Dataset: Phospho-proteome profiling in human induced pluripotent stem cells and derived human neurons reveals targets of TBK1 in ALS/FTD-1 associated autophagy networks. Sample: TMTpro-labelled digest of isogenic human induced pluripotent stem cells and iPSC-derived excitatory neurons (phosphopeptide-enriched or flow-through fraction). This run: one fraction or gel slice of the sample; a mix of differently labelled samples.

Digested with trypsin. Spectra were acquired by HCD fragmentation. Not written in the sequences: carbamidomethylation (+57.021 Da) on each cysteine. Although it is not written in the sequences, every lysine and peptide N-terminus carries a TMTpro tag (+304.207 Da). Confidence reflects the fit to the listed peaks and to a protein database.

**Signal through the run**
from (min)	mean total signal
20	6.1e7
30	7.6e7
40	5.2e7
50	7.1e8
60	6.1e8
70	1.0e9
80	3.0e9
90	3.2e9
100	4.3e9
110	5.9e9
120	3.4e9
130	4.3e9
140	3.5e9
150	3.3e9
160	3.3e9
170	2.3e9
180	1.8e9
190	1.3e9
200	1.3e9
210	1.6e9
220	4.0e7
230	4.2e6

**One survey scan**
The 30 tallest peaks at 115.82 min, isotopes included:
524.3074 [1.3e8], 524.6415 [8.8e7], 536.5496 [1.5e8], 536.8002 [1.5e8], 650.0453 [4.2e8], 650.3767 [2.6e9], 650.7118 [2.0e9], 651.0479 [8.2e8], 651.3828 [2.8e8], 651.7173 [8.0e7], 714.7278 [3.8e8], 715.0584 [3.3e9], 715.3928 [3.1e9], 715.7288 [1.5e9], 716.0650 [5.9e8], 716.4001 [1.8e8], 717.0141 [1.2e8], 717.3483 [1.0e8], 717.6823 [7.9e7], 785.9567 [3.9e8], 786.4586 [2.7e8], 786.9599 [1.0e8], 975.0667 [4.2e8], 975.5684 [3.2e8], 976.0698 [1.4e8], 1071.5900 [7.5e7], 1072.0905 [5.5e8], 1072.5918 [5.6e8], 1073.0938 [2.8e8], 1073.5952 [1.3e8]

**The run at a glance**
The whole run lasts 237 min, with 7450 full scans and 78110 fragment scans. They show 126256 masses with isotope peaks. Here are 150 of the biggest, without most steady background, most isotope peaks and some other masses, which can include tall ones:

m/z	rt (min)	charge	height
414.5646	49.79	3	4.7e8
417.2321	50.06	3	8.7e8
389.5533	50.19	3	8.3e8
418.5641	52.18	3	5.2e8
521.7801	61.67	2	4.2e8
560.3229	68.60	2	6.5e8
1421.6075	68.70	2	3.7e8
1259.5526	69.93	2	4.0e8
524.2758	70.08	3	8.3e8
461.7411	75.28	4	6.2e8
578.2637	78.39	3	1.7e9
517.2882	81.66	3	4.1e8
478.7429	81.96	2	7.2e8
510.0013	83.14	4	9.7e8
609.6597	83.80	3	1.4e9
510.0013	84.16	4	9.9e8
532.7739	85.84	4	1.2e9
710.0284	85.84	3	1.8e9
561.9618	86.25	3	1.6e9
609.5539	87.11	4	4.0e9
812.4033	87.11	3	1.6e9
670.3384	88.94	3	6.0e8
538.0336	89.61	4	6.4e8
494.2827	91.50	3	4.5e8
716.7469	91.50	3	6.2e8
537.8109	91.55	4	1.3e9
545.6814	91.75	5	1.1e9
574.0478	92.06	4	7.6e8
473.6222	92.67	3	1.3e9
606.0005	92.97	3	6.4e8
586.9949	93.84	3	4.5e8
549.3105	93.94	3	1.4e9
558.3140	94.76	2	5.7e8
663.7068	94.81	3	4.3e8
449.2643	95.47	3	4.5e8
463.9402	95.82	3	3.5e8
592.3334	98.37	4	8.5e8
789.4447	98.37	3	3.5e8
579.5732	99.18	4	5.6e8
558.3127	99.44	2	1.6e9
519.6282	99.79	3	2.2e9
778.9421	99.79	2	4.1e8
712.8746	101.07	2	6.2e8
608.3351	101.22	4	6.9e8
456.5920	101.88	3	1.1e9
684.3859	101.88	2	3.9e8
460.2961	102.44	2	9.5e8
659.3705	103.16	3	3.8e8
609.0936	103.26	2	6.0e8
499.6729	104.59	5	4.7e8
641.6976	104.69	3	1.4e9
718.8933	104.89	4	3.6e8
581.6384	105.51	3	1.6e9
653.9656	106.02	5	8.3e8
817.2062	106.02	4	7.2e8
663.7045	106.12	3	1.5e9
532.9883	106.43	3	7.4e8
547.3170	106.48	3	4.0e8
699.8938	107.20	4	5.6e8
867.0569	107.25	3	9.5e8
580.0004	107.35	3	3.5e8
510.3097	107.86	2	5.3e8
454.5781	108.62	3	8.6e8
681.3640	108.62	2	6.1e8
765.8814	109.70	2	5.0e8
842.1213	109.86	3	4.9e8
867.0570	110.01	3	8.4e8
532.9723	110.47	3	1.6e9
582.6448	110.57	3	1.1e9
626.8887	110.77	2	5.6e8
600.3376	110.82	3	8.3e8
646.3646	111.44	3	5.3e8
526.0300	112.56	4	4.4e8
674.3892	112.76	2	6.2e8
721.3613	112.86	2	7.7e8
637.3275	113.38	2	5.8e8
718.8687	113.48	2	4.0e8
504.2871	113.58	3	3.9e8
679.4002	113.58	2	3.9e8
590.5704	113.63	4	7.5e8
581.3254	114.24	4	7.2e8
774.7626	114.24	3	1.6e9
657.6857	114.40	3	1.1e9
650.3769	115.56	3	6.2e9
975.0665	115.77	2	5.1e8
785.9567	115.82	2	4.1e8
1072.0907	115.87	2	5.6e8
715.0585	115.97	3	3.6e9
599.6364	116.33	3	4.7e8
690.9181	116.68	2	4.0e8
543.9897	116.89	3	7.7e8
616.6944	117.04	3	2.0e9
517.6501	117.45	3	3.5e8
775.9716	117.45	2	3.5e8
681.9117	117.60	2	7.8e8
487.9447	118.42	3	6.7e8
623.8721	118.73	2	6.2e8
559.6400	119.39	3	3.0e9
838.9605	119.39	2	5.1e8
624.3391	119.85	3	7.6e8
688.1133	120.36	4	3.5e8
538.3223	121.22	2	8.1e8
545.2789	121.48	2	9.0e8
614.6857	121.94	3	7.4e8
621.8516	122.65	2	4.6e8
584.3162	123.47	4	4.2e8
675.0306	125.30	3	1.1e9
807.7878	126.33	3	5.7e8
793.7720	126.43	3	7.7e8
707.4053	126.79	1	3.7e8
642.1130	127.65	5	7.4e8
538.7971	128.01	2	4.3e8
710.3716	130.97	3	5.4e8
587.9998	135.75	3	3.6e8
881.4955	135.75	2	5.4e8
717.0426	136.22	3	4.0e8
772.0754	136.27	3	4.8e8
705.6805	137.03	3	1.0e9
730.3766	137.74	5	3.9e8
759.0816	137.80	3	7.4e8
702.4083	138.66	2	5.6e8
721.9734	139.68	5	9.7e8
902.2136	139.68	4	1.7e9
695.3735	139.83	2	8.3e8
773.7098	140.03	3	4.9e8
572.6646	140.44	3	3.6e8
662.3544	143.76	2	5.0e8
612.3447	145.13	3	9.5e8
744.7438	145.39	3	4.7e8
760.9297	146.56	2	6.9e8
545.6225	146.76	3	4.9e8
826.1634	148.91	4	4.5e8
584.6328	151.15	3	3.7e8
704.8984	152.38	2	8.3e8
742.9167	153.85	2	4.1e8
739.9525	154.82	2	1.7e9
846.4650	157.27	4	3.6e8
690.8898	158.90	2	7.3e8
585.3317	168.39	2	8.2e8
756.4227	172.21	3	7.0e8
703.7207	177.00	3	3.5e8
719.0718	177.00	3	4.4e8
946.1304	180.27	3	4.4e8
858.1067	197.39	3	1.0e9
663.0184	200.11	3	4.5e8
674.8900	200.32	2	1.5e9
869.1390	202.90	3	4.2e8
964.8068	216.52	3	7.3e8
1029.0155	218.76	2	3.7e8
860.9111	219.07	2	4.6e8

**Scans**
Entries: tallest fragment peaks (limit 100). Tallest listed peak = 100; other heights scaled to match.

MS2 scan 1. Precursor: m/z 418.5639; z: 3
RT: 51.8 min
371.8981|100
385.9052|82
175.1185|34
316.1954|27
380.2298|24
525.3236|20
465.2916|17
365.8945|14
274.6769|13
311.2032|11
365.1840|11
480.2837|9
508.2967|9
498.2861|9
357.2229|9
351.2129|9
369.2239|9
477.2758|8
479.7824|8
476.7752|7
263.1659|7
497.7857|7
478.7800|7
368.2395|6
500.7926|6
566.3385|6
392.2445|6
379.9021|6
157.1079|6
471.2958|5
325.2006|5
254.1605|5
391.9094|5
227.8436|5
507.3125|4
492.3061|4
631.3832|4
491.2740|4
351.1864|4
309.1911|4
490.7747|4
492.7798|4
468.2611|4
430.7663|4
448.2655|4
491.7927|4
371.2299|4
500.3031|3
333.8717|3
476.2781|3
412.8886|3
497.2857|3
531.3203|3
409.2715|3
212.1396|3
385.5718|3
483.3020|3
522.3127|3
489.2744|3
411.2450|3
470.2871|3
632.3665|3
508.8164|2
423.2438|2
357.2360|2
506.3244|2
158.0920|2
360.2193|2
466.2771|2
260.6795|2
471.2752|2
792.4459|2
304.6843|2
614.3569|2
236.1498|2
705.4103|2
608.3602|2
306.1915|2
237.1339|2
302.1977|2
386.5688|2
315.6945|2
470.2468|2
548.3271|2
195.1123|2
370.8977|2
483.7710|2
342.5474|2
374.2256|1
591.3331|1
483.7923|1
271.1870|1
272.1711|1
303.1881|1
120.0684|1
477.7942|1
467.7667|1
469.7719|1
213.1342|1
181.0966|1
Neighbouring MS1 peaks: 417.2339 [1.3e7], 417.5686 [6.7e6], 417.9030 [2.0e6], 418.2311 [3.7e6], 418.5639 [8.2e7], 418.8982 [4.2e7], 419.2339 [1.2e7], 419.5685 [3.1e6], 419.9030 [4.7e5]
What each peak is: 157.1079 -> y1-H2O, 158.0920 -> y1-NH3, 175.1185 -> y1, 263.1659 -> y4^2, 274.6769 -> b2^2, 304.6843 -> y5-H3PO4^2, 316.1954 -> b3-H3PO4^2, 351.2129 -> int PPR, 365.1840 -> b3^2, 385.9052 -> parent-H3PO4^3, 392.2445 -> b1, 411.2450 -> y3-NH3, 412.8886 -> parent-NH3^3, 507.3125 -> y4-H2O, 508.2967 -> y4-NH3, 525.3236 -> y4, 531.3203 -> b2-NH3, 608.3602 -> y5-H3PO4, 631.3832 -> b3-H3PO4
Candidate: SRT[+79.9663]PPRR
Assignment confidence: fairly confident
From: Serine/arginine repetitive matrix protein 2 (SRRM2, Q9UQ35) (or a close relative)

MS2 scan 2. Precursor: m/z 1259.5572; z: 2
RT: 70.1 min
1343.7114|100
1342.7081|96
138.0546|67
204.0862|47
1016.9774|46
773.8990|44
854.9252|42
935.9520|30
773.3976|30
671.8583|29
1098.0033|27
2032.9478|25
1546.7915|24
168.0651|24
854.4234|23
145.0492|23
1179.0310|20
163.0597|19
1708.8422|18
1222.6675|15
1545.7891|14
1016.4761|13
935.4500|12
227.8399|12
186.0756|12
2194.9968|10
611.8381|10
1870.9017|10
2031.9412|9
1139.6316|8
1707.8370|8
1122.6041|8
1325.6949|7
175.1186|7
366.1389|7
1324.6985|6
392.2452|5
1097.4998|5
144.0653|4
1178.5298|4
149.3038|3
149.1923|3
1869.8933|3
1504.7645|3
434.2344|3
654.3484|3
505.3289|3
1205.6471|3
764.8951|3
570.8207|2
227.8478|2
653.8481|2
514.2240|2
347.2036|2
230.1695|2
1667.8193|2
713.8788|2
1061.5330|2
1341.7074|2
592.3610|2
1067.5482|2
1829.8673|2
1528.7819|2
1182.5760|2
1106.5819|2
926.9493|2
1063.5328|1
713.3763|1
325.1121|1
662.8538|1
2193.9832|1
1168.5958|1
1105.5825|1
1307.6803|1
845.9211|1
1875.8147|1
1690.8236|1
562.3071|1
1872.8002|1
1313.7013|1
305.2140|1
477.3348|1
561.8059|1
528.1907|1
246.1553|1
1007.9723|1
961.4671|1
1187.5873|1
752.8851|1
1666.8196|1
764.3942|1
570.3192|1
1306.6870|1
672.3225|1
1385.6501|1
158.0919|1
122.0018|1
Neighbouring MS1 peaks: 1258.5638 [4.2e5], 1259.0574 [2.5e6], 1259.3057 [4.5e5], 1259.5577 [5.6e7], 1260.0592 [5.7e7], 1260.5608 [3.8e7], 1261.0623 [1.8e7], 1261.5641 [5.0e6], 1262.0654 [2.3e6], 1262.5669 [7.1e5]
What each peak is: 138.0546 -> HexNAc fragment, 144.0653 -> HexNAc fragment, 158.0919 -> y1-NH3, 168.0651 -> HexNAc-2H2O, 175.1186 -> y1, 186.0756 -> HexNAc-H2O, 204.0862 -> HexNAc, 246.1553 -> y2, 305.2140 -> whole tag, 347.2036 -> y3, 366.1389 -> HexHexNAc, 392.2452 -> b1, 434.2344 -> y4, 477.3348 -> a2, 505.3289 -> b2, 528.1907 -> Hex2HexNAc, 570.3192 -> Y0^2, 592.3610 -> b3, 671.8583 -> Y1^2, 773.3976 -> Y2^2, 773.8990 -> Y2^2 iso1, 854.4234 -> Y3^2, 854.9252 -> Y3^2 iso1, 935.4500 -> Y4^2, 1016.4761 -> Y5^2, 1139.6316 -> Y0, 1342.7081 -> Y1, 1343.7114 -> Y1 iso1, 1545.7891 -> Y2, 1546.7915 -> Y2 iso1, 1707.8370 -> Y3, 1869.8933 -> Y4, 2031.9412 -> Y5
Candidate: SLSN[+1378.4757]STAR
Assignment confidence: fairly confident
From: Serpin H1 (SERPINH1, P50454)

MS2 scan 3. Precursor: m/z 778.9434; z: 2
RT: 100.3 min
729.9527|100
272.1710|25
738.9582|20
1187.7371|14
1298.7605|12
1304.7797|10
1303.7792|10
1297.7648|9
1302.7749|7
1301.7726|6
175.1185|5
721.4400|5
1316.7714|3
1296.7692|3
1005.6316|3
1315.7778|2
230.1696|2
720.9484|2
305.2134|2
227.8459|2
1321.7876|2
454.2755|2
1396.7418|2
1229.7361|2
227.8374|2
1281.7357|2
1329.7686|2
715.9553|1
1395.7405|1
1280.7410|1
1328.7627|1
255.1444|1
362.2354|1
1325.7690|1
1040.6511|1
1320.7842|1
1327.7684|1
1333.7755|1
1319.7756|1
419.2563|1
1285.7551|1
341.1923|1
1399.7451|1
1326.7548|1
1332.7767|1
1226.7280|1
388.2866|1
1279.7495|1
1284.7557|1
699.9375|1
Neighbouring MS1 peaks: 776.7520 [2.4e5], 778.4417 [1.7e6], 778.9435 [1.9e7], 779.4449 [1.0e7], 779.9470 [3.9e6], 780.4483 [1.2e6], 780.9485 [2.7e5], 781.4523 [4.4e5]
What each peak is: 175.1185 -> y1, 255.1444 -> y2-NH3, 272.1710 -> y2, 305.2134 -> whole tag, 341.1923 -> y3-H3PO4, 362.2354 -> b1, 419.2563 -> b2, 454.2755 -> y4-H3PO4, 729.9527 -> parent-H3PO4^2, 1005.6316 -> b5, 1040.6511 -> y7-H3PO4, 1187.7371 -> b7-H3PO4
Candidate: GGPGKLS[+79.9663]PR
Assignment confidence: confident
From: TP53-binding protein 1 (TP53BP1, Q12888)

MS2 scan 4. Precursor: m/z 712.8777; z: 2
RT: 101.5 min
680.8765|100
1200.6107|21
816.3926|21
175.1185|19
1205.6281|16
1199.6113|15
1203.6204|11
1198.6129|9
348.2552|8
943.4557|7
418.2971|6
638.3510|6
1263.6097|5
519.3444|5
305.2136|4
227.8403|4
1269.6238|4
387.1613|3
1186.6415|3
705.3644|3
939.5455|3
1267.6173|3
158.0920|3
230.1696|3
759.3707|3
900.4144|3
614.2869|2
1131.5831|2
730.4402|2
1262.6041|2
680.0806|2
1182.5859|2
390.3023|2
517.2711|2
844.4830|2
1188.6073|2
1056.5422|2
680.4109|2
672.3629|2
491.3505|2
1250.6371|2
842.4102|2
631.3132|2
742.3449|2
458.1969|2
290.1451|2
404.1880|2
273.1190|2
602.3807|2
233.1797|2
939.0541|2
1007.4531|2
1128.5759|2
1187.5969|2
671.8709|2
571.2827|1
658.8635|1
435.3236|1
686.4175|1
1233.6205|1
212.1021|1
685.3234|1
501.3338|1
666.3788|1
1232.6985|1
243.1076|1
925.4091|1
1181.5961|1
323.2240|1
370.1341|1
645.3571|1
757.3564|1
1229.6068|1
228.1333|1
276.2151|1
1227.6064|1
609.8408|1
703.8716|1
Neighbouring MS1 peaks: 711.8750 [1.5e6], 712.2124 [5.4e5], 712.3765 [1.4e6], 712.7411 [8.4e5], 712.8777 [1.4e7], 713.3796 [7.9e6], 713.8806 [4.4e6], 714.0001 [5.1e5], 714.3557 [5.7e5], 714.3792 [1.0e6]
What each peak is: 158.0920 -> y1-NH3, 175.1185 -> y1, 273.1190 -> y2-NH3, 290.1451 -> y2, 305.2136 -> whole tag, 387.1613 -> y3-NH3, 390.3023 -> a1, 404.1880 -> y3, 418.2971 -> b1, 491.3505 -> a2, 501.3338 -> b2-H2O, 517.2711 -> y4, 519.3444 -> b2, 602.3807 -> b3-CH4SO, 614.2869 -> y5-NH3, 631.3132 -> y5, 666.3788 -> b3, 680.8765 -> parent-CH4SO^2, 703.8716 -> parent-H2O^2, 730.4402 -> b4-CH4SO, 742.3449 -> y6-NH3, 759.3707 -> y6, 842.4102 -> y7-CH4SO, 844.4830 -> b5-CH4SO, 943.4557 -> y8-CH4SO, 1007.4531 -> y8, 1186.6415 -> b8-CH4SO, 1250.6371 -> b8
Candidate: LTM[+15.9949]QNLNDR
Assignment confidence: leaning
Close rivals: ITM[+15.9949]QNLNDR (doubtful)
I/L variants: identical fragment masses.
From: Keratin, type I cytoskeletal 19 (KRT19, P08727) (or a close relative)

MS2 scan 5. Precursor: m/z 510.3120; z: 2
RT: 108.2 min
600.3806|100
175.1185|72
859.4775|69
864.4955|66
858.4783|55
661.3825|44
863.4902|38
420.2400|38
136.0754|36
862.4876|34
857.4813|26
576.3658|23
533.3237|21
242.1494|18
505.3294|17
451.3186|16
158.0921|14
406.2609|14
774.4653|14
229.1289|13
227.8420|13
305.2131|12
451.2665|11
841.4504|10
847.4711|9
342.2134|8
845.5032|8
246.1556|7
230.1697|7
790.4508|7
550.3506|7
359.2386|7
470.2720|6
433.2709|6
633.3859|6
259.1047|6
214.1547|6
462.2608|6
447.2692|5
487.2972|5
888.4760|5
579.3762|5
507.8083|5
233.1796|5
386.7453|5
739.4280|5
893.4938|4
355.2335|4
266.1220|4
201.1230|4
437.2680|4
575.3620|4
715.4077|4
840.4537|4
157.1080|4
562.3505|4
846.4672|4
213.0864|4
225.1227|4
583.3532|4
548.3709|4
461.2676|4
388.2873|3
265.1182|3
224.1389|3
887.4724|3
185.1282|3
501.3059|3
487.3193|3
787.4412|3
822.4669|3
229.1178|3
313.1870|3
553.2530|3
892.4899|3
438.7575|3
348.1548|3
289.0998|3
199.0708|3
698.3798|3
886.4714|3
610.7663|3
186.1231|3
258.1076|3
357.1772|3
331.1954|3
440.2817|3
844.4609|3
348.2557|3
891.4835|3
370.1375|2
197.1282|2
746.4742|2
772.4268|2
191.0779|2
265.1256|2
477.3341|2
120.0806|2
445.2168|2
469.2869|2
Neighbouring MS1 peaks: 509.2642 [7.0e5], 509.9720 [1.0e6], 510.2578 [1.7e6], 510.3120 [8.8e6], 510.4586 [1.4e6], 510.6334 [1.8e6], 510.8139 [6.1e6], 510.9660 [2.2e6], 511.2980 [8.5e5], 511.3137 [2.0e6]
What each peak is: 157.1080 -> y1-H2O, 158.0921 -> y1-NH3, 175.1185 -> y1, 229.1289 -> y2-NH3, 242.1494 -> int IGA, 246.1556 -> y2, 305.2131 -> whole tag, 313.1870 -> int GAIA, 342.2134 -> y3-NH3, 355.2335 -> int IGAI, 359.2386 -> y3, 420.2400 -> b1, 470.2720 -> y5-NH3, 487.2972 -> y5, 501.3059 -> parent-H2O^2, 505.3294 -> a2, 533.3237 -> b2, 562.3505 -> a3, 583.3532 -> y6-NH3, 600.3806 -> y6, 633.3859 -> a4, 661.3825 -> b4, 746.4742 -> a5, 774.4653 -> b5, 845.5032 -> b6
Candidate: DIGAIAR
Assignment confidence: tentative
Close rivals: DLGALAR (tentative)
I/L variants: identical fragment masses.
From: C-X-C chemokine receptor type 3 (CXCR3, P49682) (or a close relative)

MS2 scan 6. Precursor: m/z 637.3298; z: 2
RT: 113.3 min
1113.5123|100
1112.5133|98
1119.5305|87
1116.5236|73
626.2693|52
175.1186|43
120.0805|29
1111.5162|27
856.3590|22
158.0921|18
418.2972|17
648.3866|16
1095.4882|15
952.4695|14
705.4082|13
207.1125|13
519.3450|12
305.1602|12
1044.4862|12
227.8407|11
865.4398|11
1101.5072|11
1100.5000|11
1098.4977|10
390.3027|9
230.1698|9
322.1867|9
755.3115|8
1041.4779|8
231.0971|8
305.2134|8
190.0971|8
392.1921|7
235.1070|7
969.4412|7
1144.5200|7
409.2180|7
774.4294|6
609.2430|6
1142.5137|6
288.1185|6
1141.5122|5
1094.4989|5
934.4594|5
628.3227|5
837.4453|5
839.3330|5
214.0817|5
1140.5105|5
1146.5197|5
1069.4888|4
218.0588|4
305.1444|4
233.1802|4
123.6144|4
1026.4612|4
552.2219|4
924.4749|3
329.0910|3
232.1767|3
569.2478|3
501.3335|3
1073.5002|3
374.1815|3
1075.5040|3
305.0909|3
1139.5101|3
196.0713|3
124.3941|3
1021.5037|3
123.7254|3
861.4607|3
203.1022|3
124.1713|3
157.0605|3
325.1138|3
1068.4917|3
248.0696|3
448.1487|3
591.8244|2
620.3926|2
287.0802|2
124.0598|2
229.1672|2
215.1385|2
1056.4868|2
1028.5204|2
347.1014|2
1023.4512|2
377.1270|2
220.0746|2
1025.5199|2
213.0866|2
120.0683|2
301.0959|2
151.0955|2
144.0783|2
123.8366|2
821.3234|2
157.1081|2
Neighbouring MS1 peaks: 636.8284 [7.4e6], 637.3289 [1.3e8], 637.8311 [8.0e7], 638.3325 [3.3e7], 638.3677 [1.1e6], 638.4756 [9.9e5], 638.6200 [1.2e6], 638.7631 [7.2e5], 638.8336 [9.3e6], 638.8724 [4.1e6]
What each peak is: 120.0805 -> imm F, 157.1081 -> y1-H2O, 158.0921 -> y1-NH3, 175.1186 -> y1, 287.0802 -> int GCS-H2O, 288.1185 -> int TEG, 305.0909 -> int GCS, 305.1602 -> y2-NH3, 305.2134 -> whole tag, 322.1867 -> y2, 329.0910 -> int EGC-H2O, 347.1014 -> int EGC, 390.3027 -> a1, 392.1921 -> y3-NH3, 409.2180 -> y3, 418.2972 -> b1, 448.1487 -> int TEGC, 501.3335 -> b2-H2O, 519.3450 -> b2, 552.2219 -> y4-NH3, 569.2478 -> y4, 609.2430 -> y5-NH3, 620.3926 -> a3, 626.2693 -> y5, 628.3227 -> parent-H2O^2, 648.3866 -> b3, 705.4082 -> b4, 755.3115 -> y6, 837.4453 -> a5, 839.3330 -> y7-NH3, 856.3590 -> y7, 865.4398 -> b5, 924.4749 -> a6, 934.4594 -> b6-H2O, 952.4695 -> b6
Candidate: LTEGCSFR
Assignment confidence: confident
From: Small ribosomal subunit protein eS27 (RPS27, P42677) (or a close relative)

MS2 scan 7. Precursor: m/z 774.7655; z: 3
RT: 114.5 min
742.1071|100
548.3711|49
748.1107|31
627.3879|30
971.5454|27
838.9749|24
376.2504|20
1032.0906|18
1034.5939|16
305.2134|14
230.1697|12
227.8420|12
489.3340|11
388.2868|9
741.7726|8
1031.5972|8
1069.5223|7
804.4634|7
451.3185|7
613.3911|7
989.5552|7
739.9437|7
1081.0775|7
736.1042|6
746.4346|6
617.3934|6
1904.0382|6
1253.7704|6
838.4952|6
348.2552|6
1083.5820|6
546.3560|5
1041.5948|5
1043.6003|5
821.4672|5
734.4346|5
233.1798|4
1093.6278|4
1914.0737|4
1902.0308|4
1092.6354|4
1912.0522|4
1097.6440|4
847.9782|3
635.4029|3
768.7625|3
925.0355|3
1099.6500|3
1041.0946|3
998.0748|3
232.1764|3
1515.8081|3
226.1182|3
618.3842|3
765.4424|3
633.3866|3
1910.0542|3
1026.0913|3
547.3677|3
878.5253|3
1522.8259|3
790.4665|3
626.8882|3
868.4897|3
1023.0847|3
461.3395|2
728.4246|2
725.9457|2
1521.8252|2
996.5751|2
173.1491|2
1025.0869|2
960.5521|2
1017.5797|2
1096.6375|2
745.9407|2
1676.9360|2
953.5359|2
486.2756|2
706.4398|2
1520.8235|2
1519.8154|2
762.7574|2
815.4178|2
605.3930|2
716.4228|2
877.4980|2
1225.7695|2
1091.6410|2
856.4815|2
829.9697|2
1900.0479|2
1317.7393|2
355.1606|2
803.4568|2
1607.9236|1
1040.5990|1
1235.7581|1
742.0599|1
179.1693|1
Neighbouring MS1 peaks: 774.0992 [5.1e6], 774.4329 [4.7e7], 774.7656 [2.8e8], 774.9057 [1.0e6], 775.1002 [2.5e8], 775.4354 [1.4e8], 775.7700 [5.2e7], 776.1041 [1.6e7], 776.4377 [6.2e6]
What each peak is: 226.1182 -> int PQ, 305.2134 -> whole tag, 348.2552 -> a1, 355.1606 -> int PQE, 376.2504 -> b1, 451.3185 -> y1, 461.3395 -> a2, 486.2756 -> y6-H3PO4^2, 489.3340 -> b2, 546.3560 -> b3, 548.3711 -> y2, 605.3930 -> a4, 617.3934 -> y3-H3PO4, 618.3842 -> b7-H2O^2, 627.3879 -> b7^2, 633.3866 -> b4, 706.4398 -> a5, 716.4228 -> b5-H2O, 734.4346 -> b5, 739.9437 -> b9^2, 742.1071 -> parent-H3PO4^3, 745.9407 -> y8-H3PO4^2, 746.4346 -> y4-H3PO4, 768.7625 -> parent-H2O^3, 803.4568 -> b6-H2O, 804.4634 -> b10^2, 821.4672 -> b6, 838.9749 -> b11-H3PO4^2, 868.4897 -> y11-H3PO4^2, 925.0355 -> y12-H3PO4^2, 971.5454 -> y6-H3PO4, 1069.5223 -> y6, 1225.7695 -> a7, 1235.7581 -> b7-H2O, 1253.7704 -> b7, 1607.9236 -> b10, 1676.9360 -> b11-H3PO4
Candidate: AIGSTSKPQES[+79.9663]PK
Assignment confidence: confident
From: DNA repair protein XRCC1 (XRCC1, P18887)

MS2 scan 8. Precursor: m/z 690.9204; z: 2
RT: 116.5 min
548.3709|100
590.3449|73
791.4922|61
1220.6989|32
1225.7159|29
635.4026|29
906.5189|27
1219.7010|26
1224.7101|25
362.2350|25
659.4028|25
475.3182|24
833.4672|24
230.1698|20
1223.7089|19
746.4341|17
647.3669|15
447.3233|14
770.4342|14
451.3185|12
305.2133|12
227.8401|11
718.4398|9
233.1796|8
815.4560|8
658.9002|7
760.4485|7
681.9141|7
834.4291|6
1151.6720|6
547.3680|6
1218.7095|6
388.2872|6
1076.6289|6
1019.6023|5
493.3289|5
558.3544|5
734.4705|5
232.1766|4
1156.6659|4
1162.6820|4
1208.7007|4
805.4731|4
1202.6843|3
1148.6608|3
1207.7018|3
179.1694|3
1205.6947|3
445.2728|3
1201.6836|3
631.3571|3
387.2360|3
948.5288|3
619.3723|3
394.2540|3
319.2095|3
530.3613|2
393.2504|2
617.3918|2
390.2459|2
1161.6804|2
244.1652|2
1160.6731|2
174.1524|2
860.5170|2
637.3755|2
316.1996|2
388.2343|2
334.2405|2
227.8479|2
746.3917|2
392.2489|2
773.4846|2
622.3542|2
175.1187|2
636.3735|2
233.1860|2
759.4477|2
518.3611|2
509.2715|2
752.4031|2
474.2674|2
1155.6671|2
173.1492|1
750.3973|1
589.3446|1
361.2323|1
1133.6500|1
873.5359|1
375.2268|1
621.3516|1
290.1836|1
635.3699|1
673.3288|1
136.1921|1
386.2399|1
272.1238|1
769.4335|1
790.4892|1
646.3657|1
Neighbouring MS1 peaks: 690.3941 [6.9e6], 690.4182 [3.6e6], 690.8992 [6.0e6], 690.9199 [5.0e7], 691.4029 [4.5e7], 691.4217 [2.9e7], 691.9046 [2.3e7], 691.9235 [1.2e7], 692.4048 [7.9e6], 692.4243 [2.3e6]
What each peak is: 272.1238 -> int N[+0.9840]GV, 305.2133 -> whole tag, 334.2405 -> a1, 362.2350 -> b1, 447.3233 -> a2, 451.3185 -> y1, 475.3182 -> b2, 530.3613 -> y2-H2O, 548.3709 -> y2, 590.3449 -> b3, 617.3918 -> y3-H2O, 619.3723 -> a4, 635.4026 -> y3, 647.3669 -> b4, 681.9141 -> parent-H2O^2, 718.4398 -> a5, 734.4705 -> y4, 746.4341 -> b5, 773.4846 -> y5-H2O, 791.4922 -> y5, 805.4731 -> a6, 815.4560 -> b6-H2O, 833.4672 -> b6, 906.5189 -> y6, 1019.6023 -> y7
Candidate: GIN[+0.9840]GVSPK
Assignment confidence: confident
From: Large ribosomal subunit protein uL30 (RPL7, P18124)

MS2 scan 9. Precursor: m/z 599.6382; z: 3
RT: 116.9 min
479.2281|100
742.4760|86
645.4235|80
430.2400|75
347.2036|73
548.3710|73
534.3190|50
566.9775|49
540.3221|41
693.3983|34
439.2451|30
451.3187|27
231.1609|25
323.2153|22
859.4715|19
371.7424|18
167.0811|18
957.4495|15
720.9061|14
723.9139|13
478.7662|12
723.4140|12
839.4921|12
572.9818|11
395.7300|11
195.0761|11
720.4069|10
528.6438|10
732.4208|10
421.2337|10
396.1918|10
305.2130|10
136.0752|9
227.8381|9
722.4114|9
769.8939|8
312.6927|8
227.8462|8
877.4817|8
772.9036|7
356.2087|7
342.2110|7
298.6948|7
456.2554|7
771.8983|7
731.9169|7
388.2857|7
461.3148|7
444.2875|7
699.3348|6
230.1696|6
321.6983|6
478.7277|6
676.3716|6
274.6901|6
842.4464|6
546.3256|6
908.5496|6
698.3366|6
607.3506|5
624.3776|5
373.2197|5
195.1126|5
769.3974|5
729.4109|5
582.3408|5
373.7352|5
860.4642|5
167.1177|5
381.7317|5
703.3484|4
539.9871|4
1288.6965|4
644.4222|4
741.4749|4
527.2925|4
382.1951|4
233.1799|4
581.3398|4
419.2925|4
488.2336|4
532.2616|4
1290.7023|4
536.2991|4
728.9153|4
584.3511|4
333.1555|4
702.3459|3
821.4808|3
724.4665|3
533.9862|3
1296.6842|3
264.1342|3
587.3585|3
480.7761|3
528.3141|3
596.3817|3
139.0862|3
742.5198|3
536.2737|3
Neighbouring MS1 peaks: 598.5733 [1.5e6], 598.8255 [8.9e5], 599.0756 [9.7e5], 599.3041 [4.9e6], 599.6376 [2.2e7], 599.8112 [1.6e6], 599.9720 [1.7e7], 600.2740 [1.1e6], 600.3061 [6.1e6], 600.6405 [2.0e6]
What each peak is: 136.0752 -> imm Y, 167.1177 -> int PP-CO, 195.1126 -> int PP, 231.1609 -> b1^2, 274.6901 -> y2^2, 305.2130 -> whole tag, 312.6927 -> b2^2, 323.2153 -> y3^2, 347.2036 -> b3-H3PO4^2, 371.7424 -> y4^2, 395.7300 -> b4-H3PO4^2, 396.1918 -> b3^2, 451.3187 -> y1, 461.3148 -> b1, 479.2281 -> b5-H3PO4^2, 548.3710 -> y2, 566.9775 -> parent-H3PO4^3, 596.3817 -> a2, 607.3506 -> b2-NH3, 624.3776 -> b2, 645.4235 -> y3, 693.3983 -> b3-H3PO4, 724.4665 -> y4-H2O, 742.4760 -> y4, 908.5496 -> y6-H3PO4, 957.4495 -> b5-H3PO4
Candidate: RYS[+79.9663]PS[+79.9663]PPPK
Assignment confidence: confident
From: Serine/arginine repetitive matrix protein 1 (SRRM1, Q8IYB3)

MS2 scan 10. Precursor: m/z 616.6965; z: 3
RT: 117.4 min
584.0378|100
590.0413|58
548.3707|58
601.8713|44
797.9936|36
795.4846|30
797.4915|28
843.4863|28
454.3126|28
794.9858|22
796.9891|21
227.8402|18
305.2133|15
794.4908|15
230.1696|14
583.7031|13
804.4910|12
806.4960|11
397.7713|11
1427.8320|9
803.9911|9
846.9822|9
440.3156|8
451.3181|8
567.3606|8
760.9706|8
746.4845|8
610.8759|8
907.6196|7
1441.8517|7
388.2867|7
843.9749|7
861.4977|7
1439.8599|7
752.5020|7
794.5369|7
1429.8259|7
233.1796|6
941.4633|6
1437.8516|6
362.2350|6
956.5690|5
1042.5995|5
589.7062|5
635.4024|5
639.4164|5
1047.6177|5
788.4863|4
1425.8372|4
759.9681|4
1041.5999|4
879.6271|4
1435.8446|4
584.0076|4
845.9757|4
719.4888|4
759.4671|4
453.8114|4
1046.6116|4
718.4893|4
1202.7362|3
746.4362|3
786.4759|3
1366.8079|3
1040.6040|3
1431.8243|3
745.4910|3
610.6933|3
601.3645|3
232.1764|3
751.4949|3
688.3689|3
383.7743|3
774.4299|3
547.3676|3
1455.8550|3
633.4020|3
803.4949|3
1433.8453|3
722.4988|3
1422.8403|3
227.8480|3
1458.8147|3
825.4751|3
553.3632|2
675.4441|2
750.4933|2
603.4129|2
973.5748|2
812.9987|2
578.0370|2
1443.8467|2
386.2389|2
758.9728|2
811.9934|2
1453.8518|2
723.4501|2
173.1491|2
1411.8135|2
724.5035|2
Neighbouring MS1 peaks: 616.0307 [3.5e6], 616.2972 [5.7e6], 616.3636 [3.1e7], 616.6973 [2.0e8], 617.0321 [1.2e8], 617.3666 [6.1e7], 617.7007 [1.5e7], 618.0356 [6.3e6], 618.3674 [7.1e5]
What each peak is: 305.2133 -> whole tag, 362.2350 -> b1, 397.7713 -> b2^2, 451.3181 -> y1, 454.3126 -> b3^2, 548.3707 -> y2, 567.3606 -> b5^2, 584.0378 -> parent-H3PO4^3, 601.8713 -> b6-H3PO4^2, 610.6933 -> parent-H2O^3, 746.4362 -> y4-H3PO4, 794.5369 -> b2, 843.4863 -> y5-H3PO4, 879.6271 -> a3, 907.6196 -> b3, 941.4633 -> y5, 956.5690 -> y6-H3PO4, 1202.7362 -> b6-H3PO4
Candidate: GKLPES[+79.9663]PK
Assignment confidence: confident
From: Nucleolar transcription factor 1 (UBTF, P17480)

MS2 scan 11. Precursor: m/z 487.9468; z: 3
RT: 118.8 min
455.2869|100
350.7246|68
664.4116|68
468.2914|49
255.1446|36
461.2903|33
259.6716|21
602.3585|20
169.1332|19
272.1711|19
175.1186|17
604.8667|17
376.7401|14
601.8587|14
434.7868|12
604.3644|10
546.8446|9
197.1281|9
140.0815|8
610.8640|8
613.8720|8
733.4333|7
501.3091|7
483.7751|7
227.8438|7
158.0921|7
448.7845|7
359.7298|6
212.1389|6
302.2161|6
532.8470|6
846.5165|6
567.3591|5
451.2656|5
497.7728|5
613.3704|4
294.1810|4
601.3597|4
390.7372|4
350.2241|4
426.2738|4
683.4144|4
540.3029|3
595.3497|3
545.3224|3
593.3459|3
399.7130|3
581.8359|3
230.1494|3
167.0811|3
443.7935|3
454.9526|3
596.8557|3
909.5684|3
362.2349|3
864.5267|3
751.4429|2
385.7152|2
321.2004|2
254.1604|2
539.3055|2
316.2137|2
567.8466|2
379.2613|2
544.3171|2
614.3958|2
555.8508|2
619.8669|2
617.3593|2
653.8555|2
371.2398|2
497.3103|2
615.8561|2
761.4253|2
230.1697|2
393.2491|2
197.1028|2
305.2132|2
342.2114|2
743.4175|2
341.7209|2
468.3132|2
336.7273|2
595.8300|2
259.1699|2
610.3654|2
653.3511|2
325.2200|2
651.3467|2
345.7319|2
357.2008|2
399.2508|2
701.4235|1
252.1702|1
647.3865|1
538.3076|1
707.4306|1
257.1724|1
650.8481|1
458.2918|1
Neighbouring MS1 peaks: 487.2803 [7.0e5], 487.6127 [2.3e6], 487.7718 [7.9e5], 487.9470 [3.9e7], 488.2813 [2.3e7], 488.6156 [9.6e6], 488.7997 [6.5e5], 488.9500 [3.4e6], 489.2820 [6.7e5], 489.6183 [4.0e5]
What each peak is: 158.0921 -> y1-NH3, 169.1332 -> int PV-CO, 175.1186 -> y1, 197.1281 -> int PV, 254.1604 -> y2-H2O, 255.1446 -> y2-NH3, 259.6716 -> b2^2, 272.1711 -> y2, 294.1810 -> int PVP, 305.2132 -> whole tag, 316.2137 -> b3^2, 350.7246 -> b4-H3PO4^2, 362.2349 -> b1, 371.2398 -> y3, 393.2491 -> int PVPV, 399.2508 -> b5-H3PO4^2, 399.7130 -> b4^2, 448.7845 -> b6-H3PO4^2, 451.2656 -> y4-NH3, 455.2869 -> parent-H3PO4^3, 468.2914 -> y4, 497.3103 -> b7-H3PO4^2, 497.7728 -> b6^2, 501.3091 -> b2-NH3, 546.8446 -> b8-H3PO4^2, 567.3591 -> y5, 595.8300 -> b8^2, 614.3958 -> b3-NH3, 647.3865 -> y6-NH3, 664.4116 -> y6, 733.4333 -> y7-H3PO4, 846.5165 -> y8-H3PO4
Candidate: GRLS[+79.9663]PVPVPR
Assignment confidence: confident
From: RNA-binding protein Raly (RALY, Q9UKM9)

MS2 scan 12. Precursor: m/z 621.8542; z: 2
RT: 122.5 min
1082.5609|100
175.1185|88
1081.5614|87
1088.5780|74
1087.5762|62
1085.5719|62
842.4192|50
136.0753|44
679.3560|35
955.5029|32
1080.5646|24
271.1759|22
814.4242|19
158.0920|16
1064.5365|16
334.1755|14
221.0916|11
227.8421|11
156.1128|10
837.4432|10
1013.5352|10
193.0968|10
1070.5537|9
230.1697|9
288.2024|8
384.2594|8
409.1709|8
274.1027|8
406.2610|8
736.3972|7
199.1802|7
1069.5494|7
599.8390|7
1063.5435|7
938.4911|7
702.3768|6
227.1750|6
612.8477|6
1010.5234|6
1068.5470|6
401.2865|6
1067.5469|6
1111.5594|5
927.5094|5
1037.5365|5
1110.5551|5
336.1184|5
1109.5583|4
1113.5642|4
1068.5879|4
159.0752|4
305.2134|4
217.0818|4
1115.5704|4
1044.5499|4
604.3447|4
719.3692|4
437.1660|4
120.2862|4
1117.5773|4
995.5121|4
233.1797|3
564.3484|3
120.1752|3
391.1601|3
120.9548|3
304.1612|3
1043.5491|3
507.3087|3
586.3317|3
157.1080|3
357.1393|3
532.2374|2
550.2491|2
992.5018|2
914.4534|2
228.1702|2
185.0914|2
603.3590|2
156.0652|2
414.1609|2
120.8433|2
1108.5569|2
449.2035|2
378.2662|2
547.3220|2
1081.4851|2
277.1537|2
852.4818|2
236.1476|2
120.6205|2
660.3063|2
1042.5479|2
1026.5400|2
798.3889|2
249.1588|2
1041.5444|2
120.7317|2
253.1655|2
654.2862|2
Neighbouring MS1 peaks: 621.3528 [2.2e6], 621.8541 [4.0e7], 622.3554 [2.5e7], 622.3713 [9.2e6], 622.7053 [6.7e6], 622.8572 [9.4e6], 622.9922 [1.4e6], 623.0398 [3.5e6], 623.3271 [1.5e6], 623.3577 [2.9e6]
What each peak is: 136.0753 -> imm Y, 157.1080 -> y1-H2O, 158.0920 -> y1-NH3, 175.1185 -> y1, 271.1759 -> y2-NH3, 274.1027 -> int TDG, 288.2024 -> y2, 305.2134 -> whole tag, 334.1755 -> int GYL, 336.1184 -> int DGY, 378.2662 -> a1, 384.2594 -> y3-NH3, 401.2865 -> y3, 406.2610 -> b1, 437.1660 -> int TDGY, 449.2035 -> int DGYL, 507.3087 -> b2, 547.3220 -> y4-NH3, 564.3484 -> y4, 604.3447 -> y5-NH3, 612.8477 -> parent-H2O^2, 679.3560 -> b4, 719.3692 -> y6-NH3, 736.3972 -> y6, 814.4242 -> a5, 837.4432 -> y7, 842.4192 -> b5, 927.5094 -> a6, 955.5029 -> b6, 1068.5879 -> b7
Candidate: TTDGYLLR
Assignment confidence: confident
From: Small ribosomal subunit protein eS1 (RPS3A, P61247)

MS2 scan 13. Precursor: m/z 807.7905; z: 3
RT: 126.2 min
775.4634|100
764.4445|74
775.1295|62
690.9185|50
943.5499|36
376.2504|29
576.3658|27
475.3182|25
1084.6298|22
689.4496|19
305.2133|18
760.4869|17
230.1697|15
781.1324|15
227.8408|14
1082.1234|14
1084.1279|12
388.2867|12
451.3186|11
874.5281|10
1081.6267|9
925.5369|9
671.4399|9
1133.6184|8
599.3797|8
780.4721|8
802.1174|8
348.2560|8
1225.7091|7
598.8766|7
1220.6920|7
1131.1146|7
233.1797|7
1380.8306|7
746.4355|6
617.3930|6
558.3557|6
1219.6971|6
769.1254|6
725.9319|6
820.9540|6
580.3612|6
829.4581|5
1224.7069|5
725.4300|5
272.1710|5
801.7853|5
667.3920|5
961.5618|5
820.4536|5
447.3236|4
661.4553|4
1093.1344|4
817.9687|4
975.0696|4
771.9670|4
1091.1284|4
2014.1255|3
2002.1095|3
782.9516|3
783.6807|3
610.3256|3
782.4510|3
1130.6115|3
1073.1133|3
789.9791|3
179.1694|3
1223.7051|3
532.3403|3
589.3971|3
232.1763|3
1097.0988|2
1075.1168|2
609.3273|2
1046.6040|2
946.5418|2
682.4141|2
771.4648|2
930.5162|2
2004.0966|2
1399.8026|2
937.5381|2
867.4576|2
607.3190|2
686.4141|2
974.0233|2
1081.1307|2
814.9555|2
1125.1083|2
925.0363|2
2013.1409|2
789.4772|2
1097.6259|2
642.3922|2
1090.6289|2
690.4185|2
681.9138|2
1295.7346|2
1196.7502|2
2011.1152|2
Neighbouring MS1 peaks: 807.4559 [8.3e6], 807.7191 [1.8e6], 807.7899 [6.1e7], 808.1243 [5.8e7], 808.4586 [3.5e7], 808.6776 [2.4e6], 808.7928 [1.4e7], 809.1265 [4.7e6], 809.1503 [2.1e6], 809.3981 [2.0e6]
What each peak is: 305.2133 -> whole tag, 348.2560 -> a1, 376.2504 -> b1, 447.3236 -> a2, 451.3186 -> y1, 475.3182 -> b2, 558.3557 -> b3-H2O, 576.3658 -> b3, 580.3612 -> y2, 598.8766 -> y5^2, 599.3797 -> int PSK-H2O, 617.3930 -> int PSK, 642.3922 -> y6^2, 661.4553 -> a4, 667.3920 -> y3, 671.4399 -> b4-H2O, 681.9138 -> y7-H2O^2, 682.4141 -> y7-H2O^2 iso1, 689.4496 -> b4, 690.9185 -> y7^2, 725.4300 -> y8-H3PO4^2, 725.9319 -> y8-H3PO4^2 iso1, 746.4355 -> y4-H2O, 760.4869 -> b5, 764.4445 -> y4, 775.1295 -> parent-H3PO4^3, 775.4634 -> parent-H3PO4^3 iso1, 780.4721 -> b10-H3PO4^2, 782.4510 -> y9-H3PO4^2, 782.9516 -> y9-H3PO4^2 iso1, 801.7853 -> parent-H2O^3, 802.1174 -> parent-NH3^3, 817.9687 -> y10-H3PO4^2, 820.4536 -> b10-H2O^2, 820.9540 -> b10-NH3^2, 829.4581 -> b10^2, 874.5281 -> b6, 925.0363 -> y12-H3PO4^2, 930.5162 -> int PSKPSE, 943.5499 -> b7-H3PO4, 974.0233 -> y12^2, 1196.7502 -> y5, 1380.8306 -> y7
Candidate: AVTIANS[+79.9663]PSKPSEK
Assignment confidence: confident
From: Serum response factor-binding protein 1 (SRFBP1, Q8NEF9)

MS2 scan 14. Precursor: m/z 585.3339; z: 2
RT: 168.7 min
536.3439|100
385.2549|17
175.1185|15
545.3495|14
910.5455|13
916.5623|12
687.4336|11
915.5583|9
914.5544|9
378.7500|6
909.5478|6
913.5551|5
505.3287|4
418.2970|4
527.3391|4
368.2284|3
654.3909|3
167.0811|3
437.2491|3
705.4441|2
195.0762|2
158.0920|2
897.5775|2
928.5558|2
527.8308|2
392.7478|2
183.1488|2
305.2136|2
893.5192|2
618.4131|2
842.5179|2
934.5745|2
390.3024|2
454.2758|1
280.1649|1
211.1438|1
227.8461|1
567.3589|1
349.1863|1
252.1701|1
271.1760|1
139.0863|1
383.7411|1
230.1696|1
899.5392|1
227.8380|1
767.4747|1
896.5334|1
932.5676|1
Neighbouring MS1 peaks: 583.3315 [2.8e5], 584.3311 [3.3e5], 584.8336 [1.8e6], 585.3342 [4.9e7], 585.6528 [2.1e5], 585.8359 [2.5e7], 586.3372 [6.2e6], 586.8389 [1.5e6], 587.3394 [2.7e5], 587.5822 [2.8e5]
What each peak is: 158.0920 -> y1-NH3, 175.1185 -> y1, 183.1488 -> int PL-CO, 211.1438 -> int PL, 271.1760 -> y2-NH3, 305.2136 -> whole tag, 368.2284 -> y3-NH3, 385.2549 -> y3, 390.3024 -> a1, 418.2970 -> b1, 454.2758 -> y4-H3PO4, 505.3287 -> b2, 536.3439 -> parent-H3PO4^2, 567.3589 -> y5-H3PO4, 618.4131 -> b3, 654.3909 -> y6-H3PO4, 687.4336 -> b4-H3PO4, 897.5775 -> b6-H3PO4
Candidate: LSLS[+79.9663]PLR
Assignment confidence: fairly confident
From: Microtubule-associated protein 1S (MAP1S, Q66K74)

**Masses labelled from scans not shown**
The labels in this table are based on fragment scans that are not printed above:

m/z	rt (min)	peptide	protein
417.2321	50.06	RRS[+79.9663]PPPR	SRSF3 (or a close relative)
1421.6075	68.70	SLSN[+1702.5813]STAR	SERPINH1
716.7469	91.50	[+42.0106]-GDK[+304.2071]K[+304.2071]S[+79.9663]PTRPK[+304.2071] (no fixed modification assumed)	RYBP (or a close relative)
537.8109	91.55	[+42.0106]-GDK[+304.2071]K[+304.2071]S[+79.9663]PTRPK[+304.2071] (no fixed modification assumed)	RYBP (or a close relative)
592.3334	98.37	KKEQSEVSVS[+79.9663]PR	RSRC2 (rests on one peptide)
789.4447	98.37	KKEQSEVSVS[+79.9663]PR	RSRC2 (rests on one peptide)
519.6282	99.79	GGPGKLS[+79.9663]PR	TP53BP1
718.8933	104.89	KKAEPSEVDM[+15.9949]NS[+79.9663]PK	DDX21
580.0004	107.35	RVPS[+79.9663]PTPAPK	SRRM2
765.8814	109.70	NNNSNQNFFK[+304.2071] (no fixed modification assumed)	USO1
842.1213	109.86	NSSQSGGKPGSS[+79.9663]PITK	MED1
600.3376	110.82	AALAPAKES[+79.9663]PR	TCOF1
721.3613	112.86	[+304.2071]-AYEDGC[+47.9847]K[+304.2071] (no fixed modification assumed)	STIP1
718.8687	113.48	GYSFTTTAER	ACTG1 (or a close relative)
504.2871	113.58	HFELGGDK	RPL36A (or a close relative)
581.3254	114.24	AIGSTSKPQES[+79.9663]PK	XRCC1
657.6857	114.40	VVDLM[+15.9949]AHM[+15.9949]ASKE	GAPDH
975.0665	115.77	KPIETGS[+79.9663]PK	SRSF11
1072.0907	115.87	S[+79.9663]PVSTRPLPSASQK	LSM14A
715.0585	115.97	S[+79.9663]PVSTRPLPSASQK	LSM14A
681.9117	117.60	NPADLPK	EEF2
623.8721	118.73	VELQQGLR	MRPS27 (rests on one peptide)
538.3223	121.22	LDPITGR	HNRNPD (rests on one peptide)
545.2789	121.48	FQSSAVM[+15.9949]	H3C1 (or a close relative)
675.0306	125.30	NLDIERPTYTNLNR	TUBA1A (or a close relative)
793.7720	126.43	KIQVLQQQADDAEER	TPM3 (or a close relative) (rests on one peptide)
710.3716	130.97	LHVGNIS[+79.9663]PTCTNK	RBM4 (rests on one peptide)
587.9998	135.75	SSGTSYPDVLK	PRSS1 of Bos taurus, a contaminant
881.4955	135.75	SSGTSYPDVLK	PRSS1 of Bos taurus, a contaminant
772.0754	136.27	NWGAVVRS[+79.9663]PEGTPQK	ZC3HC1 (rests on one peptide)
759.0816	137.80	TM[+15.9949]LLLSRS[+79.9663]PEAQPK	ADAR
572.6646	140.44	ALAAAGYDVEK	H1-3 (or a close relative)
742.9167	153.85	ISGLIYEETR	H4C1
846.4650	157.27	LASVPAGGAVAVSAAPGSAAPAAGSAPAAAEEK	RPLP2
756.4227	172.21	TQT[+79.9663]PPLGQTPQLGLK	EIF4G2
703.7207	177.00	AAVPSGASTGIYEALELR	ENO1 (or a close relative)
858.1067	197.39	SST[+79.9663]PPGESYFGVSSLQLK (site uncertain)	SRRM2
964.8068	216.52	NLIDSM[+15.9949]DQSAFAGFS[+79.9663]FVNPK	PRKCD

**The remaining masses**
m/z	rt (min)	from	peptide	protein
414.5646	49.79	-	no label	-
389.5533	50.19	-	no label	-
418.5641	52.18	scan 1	SRT[+79.9663]PPRR	SRRM2 (or a close relative)
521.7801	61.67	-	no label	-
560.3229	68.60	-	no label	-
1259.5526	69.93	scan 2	SLSN[+1378.4757]STAR	SERPINH1
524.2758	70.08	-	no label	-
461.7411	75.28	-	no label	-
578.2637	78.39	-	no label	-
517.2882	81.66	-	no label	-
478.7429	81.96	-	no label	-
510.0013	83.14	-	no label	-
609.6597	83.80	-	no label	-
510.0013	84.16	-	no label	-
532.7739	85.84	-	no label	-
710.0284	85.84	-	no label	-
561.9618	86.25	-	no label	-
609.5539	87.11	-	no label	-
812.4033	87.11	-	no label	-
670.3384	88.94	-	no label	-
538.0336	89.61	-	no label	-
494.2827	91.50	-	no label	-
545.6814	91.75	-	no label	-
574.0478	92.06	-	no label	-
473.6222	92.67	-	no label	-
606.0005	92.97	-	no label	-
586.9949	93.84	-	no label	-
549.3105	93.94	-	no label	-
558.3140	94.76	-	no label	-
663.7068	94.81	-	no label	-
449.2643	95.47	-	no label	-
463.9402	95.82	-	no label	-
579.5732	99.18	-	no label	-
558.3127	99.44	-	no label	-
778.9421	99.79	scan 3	GGPGKLS[+79.9663]PR	TP53BP1
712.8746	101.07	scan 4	LTM[+15.9949]QNLNDR (I or L uncertain)	KRT19 (or a close relative)
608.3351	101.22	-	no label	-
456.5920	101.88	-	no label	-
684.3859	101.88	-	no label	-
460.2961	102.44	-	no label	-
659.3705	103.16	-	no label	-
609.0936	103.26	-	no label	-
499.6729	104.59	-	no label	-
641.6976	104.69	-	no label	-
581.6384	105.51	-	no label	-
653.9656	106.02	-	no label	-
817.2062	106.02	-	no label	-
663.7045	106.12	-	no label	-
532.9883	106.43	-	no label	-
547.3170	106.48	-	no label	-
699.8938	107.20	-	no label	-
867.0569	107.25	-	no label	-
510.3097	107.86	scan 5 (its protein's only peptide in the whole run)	DIGAIAR (I or L uncertain)	CXCR3 (or a close relative) (rests on one peptide)
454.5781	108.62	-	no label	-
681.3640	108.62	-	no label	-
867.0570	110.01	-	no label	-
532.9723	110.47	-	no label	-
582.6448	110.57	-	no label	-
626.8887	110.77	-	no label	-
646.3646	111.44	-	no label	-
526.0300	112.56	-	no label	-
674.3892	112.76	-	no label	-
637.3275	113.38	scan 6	LTEGCSFR	RPS27 (or a close relative)
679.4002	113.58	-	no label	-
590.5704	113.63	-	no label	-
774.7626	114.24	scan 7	AIGSTSKPQES[+79.9663]PK	XRCC1
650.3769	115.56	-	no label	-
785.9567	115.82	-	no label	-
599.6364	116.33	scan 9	RYS[+79.9663]PS[+79.9663]PPPK	SRRM1
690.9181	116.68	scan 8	GIN[+0.9840]GVSPK	RPL7
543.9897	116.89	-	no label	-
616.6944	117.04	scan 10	GKLPES[+79.9663]PK	UBTF
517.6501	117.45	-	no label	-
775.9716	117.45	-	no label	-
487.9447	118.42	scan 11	GRLS[+79.9663]PVPVPR	RALY
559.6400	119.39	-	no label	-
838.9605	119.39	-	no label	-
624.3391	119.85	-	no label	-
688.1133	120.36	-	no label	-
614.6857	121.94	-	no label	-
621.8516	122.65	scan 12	TTDGYLLR	RPS3A
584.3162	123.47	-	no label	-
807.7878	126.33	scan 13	AVTIANS[+79.9663]PSKPSEK	SRFBP1
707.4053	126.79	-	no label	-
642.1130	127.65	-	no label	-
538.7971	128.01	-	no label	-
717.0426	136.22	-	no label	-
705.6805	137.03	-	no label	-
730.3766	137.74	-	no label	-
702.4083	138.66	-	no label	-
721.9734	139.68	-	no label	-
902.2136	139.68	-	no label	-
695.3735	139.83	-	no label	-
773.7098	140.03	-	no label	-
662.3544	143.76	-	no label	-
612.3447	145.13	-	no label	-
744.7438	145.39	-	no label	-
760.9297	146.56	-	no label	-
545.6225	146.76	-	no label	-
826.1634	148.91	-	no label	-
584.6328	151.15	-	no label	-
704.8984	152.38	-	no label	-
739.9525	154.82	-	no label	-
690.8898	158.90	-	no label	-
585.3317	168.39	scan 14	LSLS[+79.9663]PLR	MAP1S
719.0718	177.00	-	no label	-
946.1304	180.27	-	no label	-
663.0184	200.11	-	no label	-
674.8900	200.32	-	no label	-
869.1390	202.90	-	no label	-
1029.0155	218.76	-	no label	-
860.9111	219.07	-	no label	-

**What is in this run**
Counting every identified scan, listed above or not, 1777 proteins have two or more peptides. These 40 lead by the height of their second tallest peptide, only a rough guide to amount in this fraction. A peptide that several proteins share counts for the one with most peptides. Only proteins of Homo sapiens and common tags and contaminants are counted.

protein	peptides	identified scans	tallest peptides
Tubulin alpha-1A chain (TUBA1A, Q71U36) (or a close relative)	12	44	1.5e9 1.1e9 4.0e7
Serine/arginine repetitive matrix protein 2 (SRRM2, Q9UQ35)	38	84	1.0e9 5.2e8 3.5e8
60 kDa heat shock protein, mitochondrial (HSPD1, P10809)	17	34	3.5e8 2.6e8 9.3e7
Tight junction protein 1 (TJP1, Q07157)	8	21	8.2e8 2.5e8 2.5e7
Nascent polypeptide-associated complex subunit alpha, muscle-specific form (NACA, E9PAV3)	6	16	2.9e8 2.5e8 4.3e6
Glyceraldehyde-3-phosphate dehydrogenase (GAPDH, P04406)	9	33	1.1e9 2.0e8 1.7e8
Vinculin (VCL, P18206)	16	26	2.3e8 2.0e8 1.1e8
La-related protein 1 (LARP1, Q6PKG0)	8	16	2.5e8 2.0e8 2.0e8
Nucleolar RNA helicase 2 (DDX21, Q9NR30)	7	11	3.6e8 2.0e8 7.5e7
Alpha-enolase (ENO1, P06733)	14	37	3.5e8 1.8e8 1.5e8
RNA-binding motif protein, X chromosome (RBMX, P38159)	7	18	2.1e8 1.7e8 3.4e7
Transketolase (TKT, P29401)	10	28	3.1e8 1.4e8 2.6e7
DNA mismatch repair protein Msh6 (MSH6, P52701)	6	15	2.5e8 1.3e8 5.0e7
Heat shock protein HSP 90-beta (HSP90AB1, P08238)	25	49	2.6e8 1.2e8 5.0e7
Endoplasmic reticulum chaperone BiP (HSPA5, P11021)	14	29	2.2e8 1.2e8 1.2e8
Phosphoglycerate kinase 1 (PGK1, P00558)	12	24	1.8e8 1.2e8 2.0e7
Peptidyl-prolyl cis-trans isomerase G (PPIG, Q13427)	4	12	2.3e8 1.2e8 2.1e7
Thyroid hormone receptor-associated protein 3 (THRAP3, Q9Y2W1)	10	21	1.1e8 1.0e8 4.8e6
Treacle protein (TCOF1, Q13428)	12	20	8.3e8 1.0e8 9.1e7
Nucleolin (NCL, P19338)	16	28	2.4e8 8.9e7 3.1e7
Heterogeneous nuclear ribonucleoprotein D-like (HNRNPDL, O14979)	5	10	2.2e8 8.9e7 1.0e7
Zyxin (ZYX, Q15942)	4	13	9.6e7 8.8e7 3.6e6
DNA replication licensing factor MCM4 (MCM4, P33991)	3	6	9.5e7 8.7e7 3.5e5
Keratin, type I cytoskeletal 19 (KRT19, P08727)	8	17	6.2e8 8.0e7 7.4e7
Nuclear receptor corepressor 2 (NCOR2, Q9Y618)	5	10	1.3e8 8.0e7 2.6e6
KH domain-containing, RNA-binding, signal transduction-associated protein 1 (KHDRBS1, Q07666)	6	25	1.1e8 7.5e7 6.3e6
Mitotic checkpoint protein BUB3 (BUB3, O43684)	3	8	1.0e8 7.4e7 6.5e5
Serine protease 1 (PRSS1, P00760, Bos taurus), a common contaminant	16	37	5.4e8 7.3e7 6.4e7
ATP-dependent RNA helicase DDX3X (DDX3X, O00571)	9	16	1.0e8 7.3e7 2.4e7
Fructose-bisphosphate aldolase A (ALDOA, P04075)	8	16	9.4e7 7.2e7 3.6e7
Peroxiredoxin-1 (PRDX1, Q06830)	2	9	6.0e8 7.1e7
T-complex protein 1 subunit alpha (TCP1, P17987)	4	7	1.8e8 6.9e7 2.8e7
Heterogeneous nuclear ribonucleoprotein A1 (HNRNPA1, P09651) (or a close relative)	14	39	2.7e8 6.8e7 5.7e7
L-lactate dehydrogenase B chain (LDHB, P07195)	12	19	2.6e8 6.8e7 3.0e7
Bifunctional glutamate/proline--tRNA ligase (EPRS1, P07814)	8	16	7.0e7 6.5e7 5.5e7
Keratin, type II cytoskeletal 8 (KRT8, P05787)	13	24	1.9e8 6.4e7 4.6e7
Large ribosomal subunit protein uL3 (RPL3, P39023)	8	10	1.2e8 6.4e7 2.5e7
Malate dehydrogenase, cytoplasmic (MDH1, P40925)	5	7	2.0e8 6.4e7 4.1e6
Filamin-A (FLNA, P21333)	33	44	1.5e8 6.3e7 3.8e7
Zinc finger protein 462 (ZNF462, Q96JM2)	9	20	1.8e8 6.3e7 4.6e7